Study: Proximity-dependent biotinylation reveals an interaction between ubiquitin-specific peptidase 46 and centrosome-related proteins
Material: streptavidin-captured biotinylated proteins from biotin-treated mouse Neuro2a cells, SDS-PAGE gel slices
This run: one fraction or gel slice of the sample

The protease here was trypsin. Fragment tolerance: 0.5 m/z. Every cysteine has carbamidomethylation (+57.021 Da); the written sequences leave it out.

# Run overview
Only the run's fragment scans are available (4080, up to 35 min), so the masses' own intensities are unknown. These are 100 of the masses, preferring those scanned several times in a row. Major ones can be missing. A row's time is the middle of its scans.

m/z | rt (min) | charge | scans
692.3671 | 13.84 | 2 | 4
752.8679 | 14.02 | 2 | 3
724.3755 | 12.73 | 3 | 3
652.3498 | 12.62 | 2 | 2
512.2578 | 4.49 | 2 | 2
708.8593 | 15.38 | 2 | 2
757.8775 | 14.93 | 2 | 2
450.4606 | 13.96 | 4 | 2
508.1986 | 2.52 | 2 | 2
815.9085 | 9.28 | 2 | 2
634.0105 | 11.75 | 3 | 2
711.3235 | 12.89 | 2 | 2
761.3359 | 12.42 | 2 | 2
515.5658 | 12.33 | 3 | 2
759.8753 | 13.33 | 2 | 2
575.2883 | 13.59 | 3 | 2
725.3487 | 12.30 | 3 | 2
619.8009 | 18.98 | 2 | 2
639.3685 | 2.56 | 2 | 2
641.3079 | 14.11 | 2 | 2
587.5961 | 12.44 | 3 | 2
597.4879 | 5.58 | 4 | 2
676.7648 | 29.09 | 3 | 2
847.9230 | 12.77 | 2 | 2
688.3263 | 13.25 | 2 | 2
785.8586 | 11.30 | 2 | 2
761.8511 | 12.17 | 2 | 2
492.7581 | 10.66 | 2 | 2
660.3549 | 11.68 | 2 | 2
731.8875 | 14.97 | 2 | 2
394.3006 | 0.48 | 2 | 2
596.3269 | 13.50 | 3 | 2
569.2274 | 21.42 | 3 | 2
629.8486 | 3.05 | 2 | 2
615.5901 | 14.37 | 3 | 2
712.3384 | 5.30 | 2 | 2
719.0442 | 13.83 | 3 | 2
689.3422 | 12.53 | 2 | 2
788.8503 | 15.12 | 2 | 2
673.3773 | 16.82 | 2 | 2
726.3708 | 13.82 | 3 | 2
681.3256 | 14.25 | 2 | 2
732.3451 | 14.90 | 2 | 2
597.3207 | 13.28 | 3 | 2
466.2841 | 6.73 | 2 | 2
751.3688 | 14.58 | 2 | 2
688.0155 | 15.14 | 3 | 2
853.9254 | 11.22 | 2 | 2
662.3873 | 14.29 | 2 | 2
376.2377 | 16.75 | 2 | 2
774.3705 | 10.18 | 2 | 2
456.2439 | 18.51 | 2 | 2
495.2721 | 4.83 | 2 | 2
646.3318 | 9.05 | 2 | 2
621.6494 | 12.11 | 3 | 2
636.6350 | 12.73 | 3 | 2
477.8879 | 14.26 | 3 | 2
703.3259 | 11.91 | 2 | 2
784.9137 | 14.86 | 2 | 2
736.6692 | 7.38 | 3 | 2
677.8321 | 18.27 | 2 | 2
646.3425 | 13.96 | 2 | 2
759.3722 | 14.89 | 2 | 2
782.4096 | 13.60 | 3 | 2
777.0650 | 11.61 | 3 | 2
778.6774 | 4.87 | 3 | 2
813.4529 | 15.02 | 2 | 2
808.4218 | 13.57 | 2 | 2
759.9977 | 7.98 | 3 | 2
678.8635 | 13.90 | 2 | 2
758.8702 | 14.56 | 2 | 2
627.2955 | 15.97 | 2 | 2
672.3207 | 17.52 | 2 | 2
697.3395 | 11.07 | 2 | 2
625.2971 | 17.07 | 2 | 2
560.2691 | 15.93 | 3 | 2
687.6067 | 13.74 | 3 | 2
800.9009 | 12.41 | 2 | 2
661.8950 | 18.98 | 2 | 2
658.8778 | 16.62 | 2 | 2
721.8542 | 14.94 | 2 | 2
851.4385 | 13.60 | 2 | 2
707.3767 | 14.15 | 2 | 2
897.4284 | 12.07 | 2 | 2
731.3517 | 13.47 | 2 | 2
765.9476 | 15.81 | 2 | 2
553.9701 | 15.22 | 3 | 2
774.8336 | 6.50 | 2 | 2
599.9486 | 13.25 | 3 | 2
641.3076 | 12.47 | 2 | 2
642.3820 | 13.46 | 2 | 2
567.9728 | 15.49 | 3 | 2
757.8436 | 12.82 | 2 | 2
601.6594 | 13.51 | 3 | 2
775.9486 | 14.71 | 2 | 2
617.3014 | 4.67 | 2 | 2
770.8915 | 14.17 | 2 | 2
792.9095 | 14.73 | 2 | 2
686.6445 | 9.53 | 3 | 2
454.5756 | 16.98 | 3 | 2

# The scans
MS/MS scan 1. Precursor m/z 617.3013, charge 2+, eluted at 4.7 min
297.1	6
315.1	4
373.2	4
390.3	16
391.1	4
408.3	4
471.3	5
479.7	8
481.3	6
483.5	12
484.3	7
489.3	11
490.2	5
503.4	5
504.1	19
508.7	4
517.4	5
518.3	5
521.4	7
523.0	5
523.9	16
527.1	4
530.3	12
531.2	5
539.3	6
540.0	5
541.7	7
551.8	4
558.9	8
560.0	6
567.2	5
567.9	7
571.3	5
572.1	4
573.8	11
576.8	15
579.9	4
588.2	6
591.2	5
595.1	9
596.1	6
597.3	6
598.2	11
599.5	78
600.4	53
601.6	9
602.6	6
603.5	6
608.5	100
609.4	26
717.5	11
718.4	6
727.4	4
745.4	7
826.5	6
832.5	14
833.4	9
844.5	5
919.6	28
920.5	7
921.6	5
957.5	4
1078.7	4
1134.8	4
Likeliest peptide: VGGTSDVEVNEK, confident
From: 60 kDa heat shock protein, mitochondrial (Hspd1, P63038)
Assigned peaks: 297.1 b_4-H2O, 315.1 b_4, 390.3 y_3, 391.1 y_3 iso1, 471.3 y_4-H2O, 489.3 y_4, 517.4 b_6, 530.3 y_10-H2O(2+), 539.3 y_10(2+), 567.9 y_11(2+), 608.5 p-H2O(2+), 717.5 y_6, 718.4 y_6 iso1, 727.4 b_8-H2O, 745.4 b_8, 826.5 b_9-H2O, 832.5 y_7, 833.4 y_7 iso1, 844.5 b_9, 919.6 y_8, 920.5 y_8 iso1

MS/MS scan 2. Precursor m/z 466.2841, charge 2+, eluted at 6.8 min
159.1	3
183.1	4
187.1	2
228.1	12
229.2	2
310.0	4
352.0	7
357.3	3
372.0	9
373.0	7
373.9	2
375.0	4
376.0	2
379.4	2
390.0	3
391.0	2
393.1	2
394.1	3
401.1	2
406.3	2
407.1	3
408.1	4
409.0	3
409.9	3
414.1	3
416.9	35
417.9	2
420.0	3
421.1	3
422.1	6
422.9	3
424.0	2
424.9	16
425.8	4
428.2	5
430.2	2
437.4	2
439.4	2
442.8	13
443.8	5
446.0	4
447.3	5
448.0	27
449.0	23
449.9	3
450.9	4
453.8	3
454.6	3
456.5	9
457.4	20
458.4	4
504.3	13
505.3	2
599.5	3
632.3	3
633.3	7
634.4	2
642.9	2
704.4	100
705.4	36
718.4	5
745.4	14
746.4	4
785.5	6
Likeliest peptide: VKAEPFIK, confident
From: Eukaryotic translation initiation factor 5 (Eif5, P59325)
Assigned peaks: 228.1 b_2, 416.9 y_7(2+), 428.2 b_4, 457.4 p-H2O(2+), 504.3 y_4, 505.3 y_4 iso1, 633.3 y_5, 634.4 y_5 iso1, 704.4 y_6, 705.4 y_6 iso1, 785.5 b_7

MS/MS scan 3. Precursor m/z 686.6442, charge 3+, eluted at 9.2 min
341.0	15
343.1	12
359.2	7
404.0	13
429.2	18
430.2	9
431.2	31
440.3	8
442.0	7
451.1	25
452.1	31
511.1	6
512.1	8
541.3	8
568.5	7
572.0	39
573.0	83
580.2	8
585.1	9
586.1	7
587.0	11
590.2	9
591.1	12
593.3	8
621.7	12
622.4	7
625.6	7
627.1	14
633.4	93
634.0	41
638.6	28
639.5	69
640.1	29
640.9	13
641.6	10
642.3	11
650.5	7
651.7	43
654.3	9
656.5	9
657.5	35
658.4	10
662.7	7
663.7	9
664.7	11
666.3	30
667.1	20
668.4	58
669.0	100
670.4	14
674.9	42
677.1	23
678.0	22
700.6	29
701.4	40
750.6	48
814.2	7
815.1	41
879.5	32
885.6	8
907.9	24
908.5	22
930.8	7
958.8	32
Likeliest peptide: AATGEEVSAEDLGGADLHCR, confident
From: Methylcrotonoyl-CoA carboxylase beta chain, mitochondrial (Mccc2, Q3ULD5)
Assigned peaks: 541.3 b_6-H2O, 585.1 y_4, 621.7 y_11(2+), 639.5 y_18(3+), 657.5 y_12(2+), 750.6 y_14(2+), 815.1 y_15(2+), 879.5 y_16(2+), 885.6 y_8, 907.9 y_17(2+), 958.8 y_18(2+)

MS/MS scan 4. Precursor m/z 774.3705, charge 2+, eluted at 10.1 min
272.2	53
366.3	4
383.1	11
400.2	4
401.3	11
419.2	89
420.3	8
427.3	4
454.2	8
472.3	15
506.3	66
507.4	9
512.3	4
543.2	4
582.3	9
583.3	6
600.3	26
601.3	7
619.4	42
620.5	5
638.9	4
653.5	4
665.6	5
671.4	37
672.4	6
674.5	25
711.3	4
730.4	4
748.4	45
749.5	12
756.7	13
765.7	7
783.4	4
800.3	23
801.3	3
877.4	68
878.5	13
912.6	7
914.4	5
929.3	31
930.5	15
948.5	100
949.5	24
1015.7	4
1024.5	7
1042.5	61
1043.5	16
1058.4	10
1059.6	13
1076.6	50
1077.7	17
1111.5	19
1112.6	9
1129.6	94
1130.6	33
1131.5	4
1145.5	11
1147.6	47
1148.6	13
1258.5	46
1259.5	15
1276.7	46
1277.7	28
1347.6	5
Likeliest peptide: AEAEAQAEELSFPR, confident
From: Pyruvate carboxylase, mitochondrial (Pc, Q05920)
Assigned peaks: 272.2 y_2 or b_3, 383.1 b_4-H2O, 401.3 b_4 or y_3-H2O, 419.2 y_3, 420.3 y_3 iso1, 454.2 b_5-H2O, 472.3 b_5, 506.3 y_4, 507.4 y_4 iso1, 582.3 b_6-H2O, 600.3 b_6, 619.4 y_5, 620.5 y_5 iso1, 638.9 y_11(2+), 671.4 b_7, 672.4 b_7 iso1, 674.5 y_12(2+), 730.4 y_6-H2O, 748.4 y_6, 749.5 y_6 iso1, 783.4 b_8-NH3, 800.3 b_8, 801.3 b_8 iso1, 877.4 y_7, 878.5 y_7 iso1, 929.3 b_9, 948.5 y_8, 949.5 y_8 iso1, 1024.5 b_10-H2O, 1042.5 b_10, 1043.5 b_10 iso1, 1059.6 y_9-NH3, 1076.6 y_9, 1077.7 y_9 iso1, 1111.5 b_11-H2O, 1112.6 b_11-H2O iso1, 1129.6 b_11, 1130.6 b_11 iso1, 1147.6 y_10, 1148.6 y_10 iso1, 1276.7 y_11, 1277.7 y_11 iso1, 1347.6 y_12

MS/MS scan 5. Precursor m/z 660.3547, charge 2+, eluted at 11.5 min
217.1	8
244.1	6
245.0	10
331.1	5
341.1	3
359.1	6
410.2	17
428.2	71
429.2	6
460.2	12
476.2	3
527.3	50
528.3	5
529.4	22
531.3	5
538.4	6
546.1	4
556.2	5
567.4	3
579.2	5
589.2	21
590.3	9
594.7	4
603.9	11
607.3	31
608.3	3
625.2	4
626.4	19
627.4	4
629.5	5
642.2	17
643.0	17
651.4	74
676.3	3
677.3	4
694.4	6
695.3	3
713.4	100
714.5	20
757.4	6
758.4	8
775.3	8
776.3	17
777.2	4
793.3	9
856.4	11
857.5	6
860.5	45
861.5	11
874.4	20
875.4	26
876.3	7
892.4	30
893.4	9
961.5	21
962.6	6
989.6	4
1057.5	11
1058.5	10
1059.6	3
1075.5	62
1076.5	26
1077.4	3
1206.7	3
Likeliest peptide: IMNTFSVVPSPK, confident
From: Tubulin beta-4B chain (Tubb4b, P68372) (or a close relative)
Assigned peaks: 217.1 a_2, 244.1 y_2, 245.0 b_2, 341.1 b_3-H2O, 359.1 b_3, 410.2 y_4-H2O, 428.2 y_4, 429.2 y_4 iso1, 460.2 b_4, 527.3 y_5, 528.3 y_5 iso1, 529.4 y_10-H2O(2+), 538.4 y_10(2+), 579.2 a_5, 589.2 b_5-H2O, 603.9 y_11(2+), 607.3 b_5, 626.4 y_6, 627.4 y_6 iso1, 651.4 p-H2O(2+), 676.3 b_6-H2O, 677.3 b_6-NH3, 694.4 b_6, 713.4 y_7, 714.5 y_7 iso1, 775.3 b_7-H2O, 776.3 b_7-NH3, 777.2 b_7-NH3 iso1, 793.3 b_7, 860.5 y_8, 861.5 y_8 iso1, 874.4 b_8-H2O, 875.4 b_8-NH3, 876.3 b_8-NH3 iso1, 892.4 b_8, 893.4 b_8 iso1, 961.5 y_9, 962.6 y_9 iso1, 989.6 b_9, 1057.5 y_10-H2O, 1075.5 y_10, 1076.5 b_10, 1077.4 b_10 iso1, 1206.7 y_11

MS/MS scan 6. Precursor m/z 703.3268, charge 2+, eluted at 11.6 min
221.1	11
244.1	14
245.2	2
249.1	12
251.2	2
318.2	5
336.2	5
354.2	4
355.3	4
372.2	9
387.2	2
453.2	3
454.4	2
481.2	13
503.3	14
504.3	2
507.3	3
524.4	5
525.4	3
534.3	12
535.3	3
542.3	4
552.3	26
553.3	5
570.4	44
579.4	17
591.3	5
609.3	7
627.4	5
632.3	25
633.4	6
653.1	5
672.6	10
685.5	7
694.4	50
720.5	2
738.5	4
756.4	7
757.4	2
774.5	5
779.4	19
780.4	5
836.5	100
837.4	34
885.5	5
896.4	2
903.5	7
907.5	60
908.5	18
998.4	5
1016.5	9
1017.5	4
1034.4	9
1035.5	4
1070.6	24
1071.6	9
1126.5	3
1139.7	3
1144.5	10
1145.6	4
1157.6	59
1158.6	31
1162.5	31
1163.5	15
Likeliest peptide: TFSYAGFEMQPK, confident
From: T-complex protein 1 subunit eta (Cct7, P80313)
Assigned peaks: 221.1 a_2, 244.1 y_2, 249.1 b_2, 318.2 b_3-H2O, 336.2 b_3, 354.2 y_3-H2O, 355.3 y_3-NH3, 372.2 y_3, 481.2 b_4-H2O, 503.3 y_4, 504.3 y_4 iso1, 542.3 a_5, 552.3 b_5-H2O, 553.3 b_5-H2O iso1, 570.4 b_5, 579.4 y_10(2+), 609.3 b_6-H2O, 627.4 b_6, 632.3 y_5, 633.4 y_5 iso1, 694.4 p-H2O(2+), 756.4 b_7-H2O, 757.4 b_7-H2O iso1, 774.5 b_7, 779.4 y_6, 780.4 y_6 iso1, 836.5 y_7, 837.4 y_7 iso1, 885.5 b_8-H2O, 903.5 b_8, 907.5 y_8, 908.5 y_8 iso1, 1016.5 b_9-H2O, 1017.5 b_9-H2O iso1, 1034.4 b_9, 1035.5 b_9 iso1, 1070.6 y_9, 1071.6 y_9 iso1, 1139.7 y_10-H2O, 1144.5 b_10-H2O, 1157.6 y_10, 1158.6 y_10 iso1, 1162.5 b_10, 1163.5 b_10 iso1

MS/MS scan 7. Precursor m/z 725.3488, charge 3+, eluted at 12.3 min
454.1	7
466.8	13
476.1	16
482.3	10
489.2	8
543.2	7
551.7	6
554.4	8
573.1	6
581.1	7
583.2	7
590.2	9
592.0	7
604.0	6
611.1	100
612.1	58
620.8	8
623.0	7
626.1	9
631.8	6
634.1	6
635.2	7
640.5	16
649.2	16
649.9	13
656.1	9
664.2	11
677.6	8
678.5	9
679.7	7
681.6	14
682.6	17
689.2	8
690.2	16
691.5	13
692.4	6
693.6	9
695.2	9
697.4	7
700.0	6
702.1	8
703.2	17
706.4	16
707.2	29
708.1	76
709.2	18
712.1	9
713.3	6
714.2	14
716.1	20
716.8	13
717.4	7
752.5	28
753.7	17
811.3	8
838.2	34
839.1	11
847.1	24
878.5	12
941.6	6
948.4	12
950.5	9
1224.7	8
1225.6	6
Likeliest peptide: NFGYPLGEMSQPTPTPAPGGR, probable
From: TGF-beta-activated kinase 1 and MAP3K7-binding protein 1 (Tab1, Q8CF89)
Assigned peaks: 476.1 y_10(2+), 482.3 b_4, 554.4 y_6, 583.2 y_12(2+), 649.2 y_13(2+), 712.1 b_13(2+), 752.5 y_8, 847.1 y_17(2+), 878.5 b_8, 950.5 y_10, 1224.7 b_11, 1225.6 b_11 iso1

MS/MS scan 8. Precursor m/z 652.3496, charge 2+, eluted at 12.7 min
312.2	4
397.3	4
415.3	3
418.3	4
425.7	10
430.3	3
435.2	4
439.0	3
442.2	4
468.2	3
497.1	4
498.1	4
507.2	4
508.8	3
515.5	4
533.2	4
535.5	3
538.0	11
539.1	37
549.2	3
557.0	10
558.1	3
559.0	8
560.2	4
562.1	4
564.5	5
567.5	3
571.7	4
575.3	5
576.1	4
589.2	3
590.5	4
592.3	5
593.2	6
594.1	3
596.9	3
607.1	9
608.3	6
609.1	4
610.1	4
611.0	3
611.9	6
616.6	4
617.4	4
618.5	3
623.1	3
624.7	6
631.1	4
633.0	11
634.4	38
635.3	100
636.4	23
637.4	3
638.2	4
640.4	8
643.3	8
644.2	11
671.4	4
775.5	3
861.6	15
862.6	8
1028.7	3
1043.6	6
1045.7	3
Likeliest peptide: EEAISNMVVALK, probable
From: Acetyl-CoA carboxylase 1 (Acaca, Q5SWU9) (or a close relative)
Assigned peaks: 312.2 b_3-H2O, 415.3 a_4, 430.3 y_4, 861.6 y_8, 862.6 y_8 iso1, 1028.7 y_10-NH3, 1045.7 y_10

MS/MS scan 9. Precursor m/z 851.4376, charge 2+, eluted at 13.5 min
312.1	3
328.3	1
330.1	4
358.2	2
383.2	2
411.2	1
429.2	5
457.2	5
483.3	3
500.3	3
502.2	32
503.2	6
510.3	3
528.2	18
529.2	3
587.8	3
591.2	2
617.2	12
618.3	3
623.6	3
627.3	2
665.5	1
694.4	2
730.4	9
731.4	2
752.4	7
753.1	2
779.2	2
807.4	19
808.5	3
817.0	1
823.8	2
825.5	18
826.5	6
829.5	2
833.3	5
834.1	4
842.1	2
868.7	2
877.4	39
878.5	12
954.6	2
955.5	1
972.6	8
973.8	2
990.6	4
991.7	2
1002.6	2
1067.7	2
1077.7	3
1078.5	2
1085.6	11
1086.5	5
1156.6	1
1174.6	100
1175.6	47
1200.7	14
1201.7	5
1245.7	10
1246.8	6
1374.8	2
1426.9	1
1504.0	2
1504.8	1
Likeliest peptide: VVEEAPSIFLDPETR, confident
From: Propionyl-CoA carboxylase alpha chain, mitochondrial (Pcca, Q91ZA3)
Assigned peaks: 429.2 a_4, 457.2 b_4, 500.3 a_5, 502.2 y_4, 503.2 y_4 iso1, 510.3 b_5-H2O, 528.2 b_5, 529.2 b_5 iso1, 587.8 y_10(2+), 617.2 y_5, 618.3 y_5 iso1, 623.6 y_11(2+), 694.4 b_7-H2O, 730.4 y_6, 731.4 y_6 iso1, 752.4 y_13(2+), 807.4 b_8-H2O, 808.5 b_8-H2O iso1, 825.5 b_8, 826.5 b_8 iso1, 877.4 y_7, 878.5 y_7 iso1, 972.6 b_9, 990.6 y_8, 991.7 y_8 iso1, 1067.7 b_10-H2O, 1077.7 y_9, 1085.6 b_10, 1086.5 b_10 iso1, 1174.6 y_10, 1175.6 y_10 iso1, 1200.7 b_11, 1201.7 b_11 iso1, 1245.7 y_11, 1246.8 y_11 iso1

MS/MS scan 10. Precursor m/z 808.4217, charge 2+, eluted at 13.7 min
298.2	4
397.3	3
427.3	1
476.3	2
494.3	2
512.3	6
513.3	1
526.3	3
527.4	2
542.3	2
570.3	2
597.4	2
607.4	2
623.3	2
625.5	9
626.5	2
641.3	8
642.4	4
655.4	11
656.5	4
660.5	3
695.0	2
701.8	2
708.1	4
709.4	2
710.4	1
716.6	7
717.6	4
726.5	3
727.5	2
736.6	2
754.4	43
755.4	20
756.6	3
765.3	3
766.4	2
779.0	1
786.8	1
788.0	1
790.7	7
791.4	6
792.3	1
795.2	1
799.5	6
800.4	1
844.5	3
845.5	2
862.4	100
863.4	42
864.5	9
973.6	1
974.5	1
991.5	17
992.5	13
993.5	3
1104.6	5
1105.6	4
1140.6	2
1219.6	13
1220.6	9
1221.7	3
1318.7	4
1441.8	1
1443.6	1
Likeliest peptide: AILVDLEPGTMDSVR, confident
From: Tubulin beta-2B chain (Tubb2b, Q9CWF2) (or a close relative)
Assigned peaks: 298.2 b_3, 397.3 b_4, 476.3 y_4, 494.3 b_5-H2O, 512.3 b_5, 513.3 b_5 iso1, 597.4 a_6, 625.5 b_6, 626.5 b_6 iso1, 716.6 y_13(2+), 726.5 a_7, 736.6 b_7-H2O, 754.4 b_7, 755.4 b_7 iso1, 765.3 y_7, 766.4 y_7 iso1, 799.5 p-H2O(2+), 844.5 y_8-H2O, 862.4 y_8, 863.4 y_8 iso1, 991.5 y_9, 992.5 y_9 iso1, 1104.6 y_10, 1105.6 y_10 iso1, 1140.6 b_11, 1219.6 y_11, 1220.6 y_11 iso1, 1318.7 y_12

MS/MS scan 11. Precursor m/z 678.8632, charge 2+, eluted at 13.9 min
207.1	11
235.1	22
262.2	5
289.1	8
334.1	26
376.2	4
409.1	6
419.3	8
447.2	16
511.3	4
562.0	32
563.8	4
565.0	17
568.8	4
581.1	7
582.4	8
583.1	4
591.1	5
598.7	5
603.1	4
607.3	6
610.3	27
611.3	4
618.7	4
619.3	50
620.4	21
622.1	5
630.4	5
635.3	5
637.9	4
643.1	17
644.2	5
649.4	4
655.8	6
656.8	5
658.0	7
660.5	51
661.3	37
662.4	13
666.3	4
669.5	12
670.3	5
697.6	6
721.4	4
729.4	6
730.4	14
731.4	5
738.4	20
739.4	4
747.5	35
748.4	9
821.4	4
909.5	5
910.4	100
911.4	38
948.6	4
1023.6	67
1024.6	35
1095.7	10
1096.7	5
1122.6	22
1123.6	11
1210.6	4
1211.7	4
Likeliest peptide: YAVLYQPLFDK, confident
From: Nucleosome assembly protein 1-like 1 (Nap1l1, P28656)
Assigned peaks: 207.1 a_2, 235.1 b_2, 262.2 y_2, 334.1 b_3, 409.1 y_3, 419.3 a_4, 447.2 b_4, 562.0 y_9(2+), 582.4 a_5, 610.3 b_5, 611.3 b_5 iso1, 619.3 y_5, 620.4 y_5 iso1, 721.4 b_6-NH3, 729.4 y_6-H2O, 730.4 y_6-NH3, 731.4 y_6-NH3 iso1, 738.4 b_6, 739.4 b_6 iso1, 747.5 y_6, 748.4 y_6 iso1, 910.4 y_7, 911.4 y_7 iso1, 948.6 b_8, 1023.6 y_8, 1024.6 y_8 iso1, 1095.7 b_9, 1096.7 b_9 iso1, 1122.6 y_9, 1123.6 y_9 iso1, 1210.6 b_10, 1211.7 b_10 iso1

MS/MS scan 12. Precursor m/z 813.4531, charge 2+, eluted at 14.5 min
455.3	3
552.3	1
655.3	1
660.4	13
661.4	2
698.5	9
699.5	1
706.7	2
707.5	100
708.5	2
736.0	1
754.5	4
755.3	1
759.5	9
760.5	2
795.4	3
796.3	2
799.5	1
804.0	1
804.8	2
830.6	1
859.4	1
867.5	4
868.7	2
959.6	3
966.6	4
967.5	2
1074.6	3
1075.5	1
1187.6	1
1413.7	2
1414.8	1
Likeliest peptide: LVPELDTVVPLESSK, probable
From: Propionyl-CoA carboxylase beta chain, mitochondrial (Pccb, Q99MN9)
Assigned peaks: 660.4 y_6, 661.4 y_6 iso1, 698.5 y_13-H2O(2+), 707.5 y_13(2+), 759.5 y_7, 760.5 y_7 iso1, 867.5 b_8, 868.7 b_8 iso1, 959.6 y_9, 966.6 b_9, 967.5 b_9 iso1, 1074.6 y_10, 1075.5 y_10 iso1, 1413.7 y_13, 1414.8 y_13 iso1

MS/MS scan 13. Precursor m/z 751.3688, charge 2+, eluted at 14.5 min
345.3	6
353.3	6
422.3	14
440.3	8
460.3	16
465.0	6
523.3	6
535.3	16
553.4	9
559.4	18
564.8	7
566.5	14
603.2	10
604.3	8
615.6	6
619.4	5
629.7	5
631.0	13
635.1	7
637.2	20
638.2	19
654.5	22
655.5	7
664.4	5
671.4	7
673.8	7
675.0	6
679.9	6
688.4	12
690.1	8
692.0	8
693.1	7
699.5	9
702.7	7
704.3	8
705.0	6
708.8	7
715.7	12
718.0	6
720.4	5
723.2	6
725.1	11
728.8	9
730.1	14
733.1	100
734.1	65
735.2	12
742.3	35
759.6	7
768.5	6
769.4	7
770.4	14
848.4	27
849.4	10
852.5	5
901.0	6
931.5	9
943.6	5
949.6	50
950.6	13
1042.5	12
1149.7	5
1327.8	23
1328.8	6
Likeliest peptide: (pyro)-QIQSLTCEVDGLR, confident
From: Peripherin (Prph, P15331)
Assigned peaks: 345.3 y_3, 353.3 b_3, 422.3 b_4-H2O, 440.3 b_4, 460.3 y_4, 535.3 b_5-H2O, 553.4 b_5, 559.4 y_5, 654.5 b_6, 655.5 b_6 iso1, 671.4 y_6-NH3, 688.4 y_6, 742.3 p-H2O(2+), 848.4 y_7, 849.4 y_7 iso1, 931.5 y_8-H2O, 943.6 b_8, 949.6 y_8, 950.6 y_8 iso1, 1042.5 b_9, 1149.7 y_10, 1327.8 b_12, 1328.8 b_12 iso1

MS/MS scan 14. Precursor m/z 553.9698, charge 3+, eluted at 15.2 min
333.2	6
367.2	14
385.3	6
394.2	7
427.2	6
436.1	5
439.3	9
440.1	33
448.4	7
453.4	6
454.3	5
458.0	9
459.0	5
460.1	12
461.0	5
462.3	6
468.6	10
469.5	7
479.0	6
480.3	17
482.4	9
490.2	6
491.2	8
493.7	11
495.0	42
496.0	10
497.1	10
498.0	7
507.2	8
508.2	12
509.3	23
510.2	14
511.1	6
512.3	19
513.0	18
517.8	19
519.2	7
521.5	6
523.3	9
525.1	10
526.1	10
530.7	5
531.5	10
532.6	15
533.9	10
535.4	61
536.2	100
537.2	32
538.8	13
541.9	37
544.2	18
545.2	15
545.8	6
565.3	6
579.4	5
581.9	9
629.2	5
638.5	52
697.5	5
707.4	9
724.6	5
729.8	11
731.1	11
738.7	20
Likeliest peptide: ALTVPELTQQVFDAK, confident
From: Tubulin beta-5 chain (Tubb5, P99024)
Assigned peaks: 333.2 y_3, 367.2 b_4-H2O, 385.3 b_4, 480.3 y_4, 482.4 b_5, 579.4 y_5, 638.5 y_11(2+), 707.4 y_6, 724.6 b_7, 738.7 y_13(2+)

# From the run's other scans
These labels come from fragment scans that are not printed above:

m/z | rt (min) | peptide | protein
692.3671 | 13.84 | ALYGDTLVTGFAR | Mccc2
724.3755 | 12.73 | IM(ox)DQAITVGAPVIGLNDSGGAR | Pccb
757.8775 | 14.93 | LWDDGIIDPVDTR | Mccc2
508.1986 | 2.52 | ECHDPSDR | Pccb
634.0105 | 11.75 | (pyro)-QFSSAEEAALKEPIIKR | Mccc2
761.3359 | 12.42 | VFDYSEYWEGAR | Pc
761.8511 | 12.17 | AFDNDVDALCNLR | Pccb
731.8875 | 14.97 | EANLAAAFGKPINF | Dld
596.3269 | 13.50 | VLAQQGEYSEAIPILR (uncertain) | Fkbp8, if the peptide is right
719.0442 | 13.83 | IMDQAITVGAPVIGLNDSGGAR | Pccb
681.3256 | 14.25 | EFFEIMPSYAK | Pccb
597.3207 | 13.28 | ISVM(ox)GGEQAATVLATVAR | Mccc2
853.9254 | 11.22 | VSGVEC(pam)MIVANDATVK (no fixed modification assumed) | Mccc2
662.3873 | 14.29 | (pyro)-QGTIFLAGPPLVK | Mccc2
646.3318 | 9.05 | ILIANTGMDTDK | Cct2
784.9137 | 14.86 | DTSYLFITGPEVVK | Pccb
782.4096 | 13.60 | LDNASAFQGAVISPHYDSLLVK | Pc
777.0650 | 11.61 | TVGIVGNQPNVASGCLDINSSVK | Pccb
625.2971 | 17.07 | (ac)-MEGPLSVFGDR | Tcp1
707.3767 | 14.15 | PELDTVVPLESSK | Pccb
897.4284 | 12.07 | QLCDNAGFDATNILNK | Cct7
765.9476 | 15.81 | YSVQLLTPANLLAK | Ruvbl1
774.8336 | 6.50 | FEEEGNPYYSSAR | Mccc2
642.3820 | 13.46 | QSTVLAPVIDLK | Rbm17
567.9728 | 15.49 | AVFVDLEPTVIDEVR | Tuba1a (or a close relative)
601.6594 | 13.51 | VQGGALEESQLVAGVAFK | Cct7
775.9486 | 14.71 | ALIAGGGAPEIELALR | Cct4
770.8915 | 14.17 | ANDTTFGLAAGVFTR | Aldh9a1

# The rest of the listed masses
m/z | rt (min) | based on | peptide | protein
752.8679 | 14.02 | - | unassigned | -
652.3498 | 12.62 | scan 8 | EEAISNMVVALK | Acaca (or a close relative)
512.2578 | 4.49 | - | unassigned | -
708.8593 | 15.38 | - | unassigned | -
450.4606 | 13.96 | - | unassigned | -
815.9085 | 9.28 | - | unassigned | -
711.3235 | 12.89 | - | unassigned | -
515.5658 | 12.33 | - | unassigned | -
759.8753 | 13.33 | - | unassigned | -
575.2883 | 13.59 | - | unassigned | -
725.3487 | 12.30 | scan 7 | NFGYPLGEMSQPTPTPAPGGR | Tab1
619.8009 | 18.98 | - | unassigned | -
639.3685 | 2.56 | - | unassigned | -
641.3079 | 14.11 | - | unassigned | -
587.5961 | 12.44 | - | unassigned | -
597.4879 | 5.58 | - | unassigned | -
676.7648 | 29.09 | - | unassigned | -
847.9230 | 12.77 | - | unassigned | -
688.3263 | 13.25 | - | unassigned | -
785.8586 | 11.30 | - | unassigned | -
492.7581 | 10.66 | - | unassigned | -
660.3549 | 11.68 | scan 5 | IMNTFSVVPSPK | Tubb4b (or a close relative)
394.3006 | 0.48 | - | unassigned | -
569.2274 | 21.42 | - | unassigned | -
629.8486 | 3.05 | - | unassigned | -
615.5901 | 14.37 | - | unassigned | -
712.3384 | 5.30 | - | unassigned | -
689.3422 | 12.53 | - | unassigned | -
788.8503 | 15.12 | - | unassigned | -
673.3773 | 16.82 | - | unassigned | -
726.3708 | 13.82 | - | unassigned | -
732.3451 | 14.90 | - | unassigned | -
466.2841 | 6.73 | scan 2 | VKAEPFIK | Eif5
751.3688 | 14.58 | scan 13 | (pyro)-QIQSLTCEVDGLR | Prph
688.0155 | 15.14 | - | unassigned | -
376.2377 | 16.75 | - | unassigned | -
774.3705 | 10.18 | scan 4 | AEAEAQAEELSFPR | Pc
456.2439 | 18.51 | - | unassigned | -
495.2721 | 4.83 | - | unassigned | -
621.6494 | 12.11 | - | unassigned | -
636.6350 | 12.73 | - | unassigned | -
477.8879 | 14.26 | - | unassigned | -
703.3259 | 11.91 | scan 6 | TFSYAGFEMQPK | Cct7
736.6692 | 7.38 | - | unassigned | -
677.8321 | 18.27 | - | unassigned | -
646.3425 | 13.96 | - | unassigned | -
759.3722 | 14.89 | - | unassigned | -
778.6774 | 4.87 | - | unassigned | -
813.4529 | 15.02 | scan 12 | LVPELDTVVPLESSK | Pccb
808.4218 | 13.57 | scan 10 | AILVDLEPGTMDSVR | Tubb2b (or a close relative)
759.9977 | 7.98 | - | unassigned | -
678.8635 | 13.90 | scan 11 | YAVLYQPLFDK | Nap1l1
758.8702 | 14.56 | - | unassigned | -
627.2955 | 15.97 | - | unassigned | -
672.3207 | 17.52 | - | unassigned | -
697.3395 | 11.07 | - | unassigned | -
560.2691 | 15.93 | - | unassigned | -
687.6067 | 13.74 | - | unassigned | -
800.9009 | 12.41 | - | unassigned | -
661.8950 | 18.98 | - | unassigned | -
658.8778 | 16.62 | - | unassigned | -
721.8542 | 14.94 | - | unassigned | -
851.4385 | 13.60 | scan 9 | VVEEAPSIFLDPETR | Pcca
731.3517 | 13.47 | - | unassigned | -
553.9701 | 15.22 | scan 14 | ALTVPELTQQVFDAK | Tubb5
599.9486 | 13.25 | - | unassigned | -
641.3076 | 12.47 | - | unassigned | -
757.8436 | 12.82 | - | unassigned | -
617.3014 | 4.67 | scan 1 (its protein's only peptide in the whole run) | VGGTSDVEVNEK | Hspd1 (rests on one peptide)
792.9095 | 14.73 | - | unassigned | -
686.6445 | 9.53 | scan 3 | AATGEEVSAEDLGGADLHCR | Mccc2
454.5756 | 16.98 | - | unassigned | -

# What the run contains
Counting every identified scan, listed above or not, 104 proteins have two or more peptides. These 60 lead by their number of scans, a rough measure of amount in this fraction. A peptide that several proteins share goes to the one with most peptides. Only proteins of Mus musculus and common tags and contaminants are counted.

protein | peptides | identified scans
Methylcrotonoyl-CoA carboxylase beta chain, mitochondrial (Mccc2, Q3ULD5) | 37 | 103
Propionyl-CoA carboxylase beta chain, mitochondrial (Pccb, Q99MN9) | 36 | 85
T-complex protein 1 subunit beta (Cct2, P80314) | 31 | 57
Pyruvate carboxylase, mitochondrial (Pc, Q05920) | 38 | 52
T-complex protein 1 subunit eta (Cct7, P80313) | 33 | 48
T-complex protein 1 subunit delta (Cct4, P80315) | 30 | 47
Acetyl-CoA carboxylase 1 (Acaca, Q5SWU9) | 39 | 42
Tubulin beta-4B chain (Tubb4b, P68372) | 18 | 36
Keratin, type II cytoskeletal 1 (KRT1, P04264, Homo sapiens), a common contaminant | 24 | 35
Keratin, type I cytoskeletal 10 (KRT10, P13645, Homo sapiens), a common contaminant | 27 | 34
Keratin, type II cytoskeletal 2 epidermal (KRT2, P35908, Homo sapiens), a common contaminant | 22 | 26
Phenylalanine--tRNA ligase alpha subunit (Farsa, Q8C0C7) | 20 | 25
Propionyl-CoA carboxylase alpha chain, mitochondrial (Pcca, Q91ZA3) | 20 | 24
T-complex protein 1 subunit theta (Cct8, P42932) | 22 | 23
Aspartate--tRNA ligase, cytoplasmic (Dars1, Q922B2) | 18 | 22
Peripherin (Prph, P15331) | 20 | 21
Peptidyl-prolyl cis-trans isomerase FKBP4 (Fkbp4, P30416) | 17 | 20
ATP synthase F(1) complex subunit alpha, mitochondrial (Atp5f1a, Q03265) | 17 | 19
Protein disulfide-isomerase A3 (Pdia3, P27773) | 16 | 18
Trypsin (P00761, Sus scrofa), a common contaminant | 6 | 18
Tubulin alpha-1A chain (Tuba1a, P68369) (or a close relative) | 11 | 17
Methylcrotonoyl-CoA carboxylase subunit alpha, mitochondrial (Mccc1, Q99MR8) | 16 | 16
DnaJ homolog subfamily C member 7 (Dnajc7, Q9QYI3) | 14 | 16
Sorting nexin-4 (Snx4, Q91YJ2) | 12 | 14
Septin-11 (Septin11, Q8C1B7) | 12 | 14
Lipoamide acyltransferase component of branched-chain alpha-keto acid dehydrogenase complex, mitochondrial (Dbt, P53395) | 10 | 13
Heat shock cognate 71 kDa protein (Hspa8, P63017) | 12 | 12
T-complex protein 1 subunit alpha (Tcp1, P11983) | 10 | 12
Probable ATP-dependent RNA helicase DDX5 (Ddx5, Q61656) | 11 | 11
Splicing factor 45 (Rbm17, Q8JZX4) | 10 | 11
Keratin, type I cytoskeletal 9 (KRT9, P35527, Homo sapiens), a common contaminant | 10 | 11
TGF-beta-activated kinase 1 and MAP3K7-binding protein 1 (Tab1, Q8CF89) | 9 | 10
SERPINE1 mRNA-binding protein 1 (Serbp1, Q9CY58) | 9 | 10
4-trimethylaminobutyraldehyde dehydrogenase (Aldh9a1, Q9JLJ2) | 9 | 10
T-complex protein 1 subunit zeta (Cct6a, P80317) | 9 | 9
Protein RUFY3 (Rufy3, Q9D394) | 9 | 9
T-complex protein 1 subunit epsilon (Cct5, P80316) | 8 | 9
RNA-splicing ligase RtcB homolog (Rtcb, Q99LF4) | 8 | 9
RuvB-like 1 (Ruvbl1, P60122) | 7 | 9
Vimentin (Vim, P20152) | 8 | 8
Eukaryotic translation initiation factor 5 (Eif5, P59325) | 7 | 8
Tubulin beta-2B chain (Tubb2b, Q9CWF2) | 5 | 8
T-complex protein 1 subunit gamma (Cct3, P80318) | 7 | 7
26S proteasome regulatory subunit 4 (Psmc1, P62192) | 7 | 7
WD repeat-containing protein 48 (Wdr48, Q8BH57) | 7 | 7
Keratin, type II cytoskeletal 5 (KRT5, P13647, Homo sapiens), a common contaminant | 7 | 7
Histone deacetylase 2 (Hdac2, P70288) | 6 | 7
Protein disulfide-isomerase (P4hb, P09103) | 6 | 6
Amidophosphoribosyltransferase (Ppat, Q8CIH9) | 6 | 6
D-3-phosphoglycerate dehydrogenase (Phgdh, Q61753) | 6 | 6
Peptidyl-prolyl cis-trans isomerase FKBP8 (Fkbp8, O35465) | 5 | 6
Tubulin beta-3 chain (Tubb3, Q9ERD7) | 5 | 6
Hornerin (HRNR, Q86YZ3, Homo sapiens), a common contaminant | 5 | 6
Nucleosome assembly protein 1-like 1 (Nap1l1, P28656) | 4 | 6
Serine/threonine-protein kinase 38 (Stk38, Q91VJ4) | 5 | 5
Pyruvate kinase PKM (Pkm, P52480) | 5 | 5
Protein RCC2 (Rcc2, Q8BK67) | 5 | 5
Ubiquitin carboxyl-terminal hydrolase 46 (Usp46, P62069) | 4 | 5
Bifunctional ligase/repressor BirA (birA, P06709, Escherichia coli), a common contaminant | 4 | 5
Tubulin beta-6 chain (Tubb6, Q922F4) | 3 | 5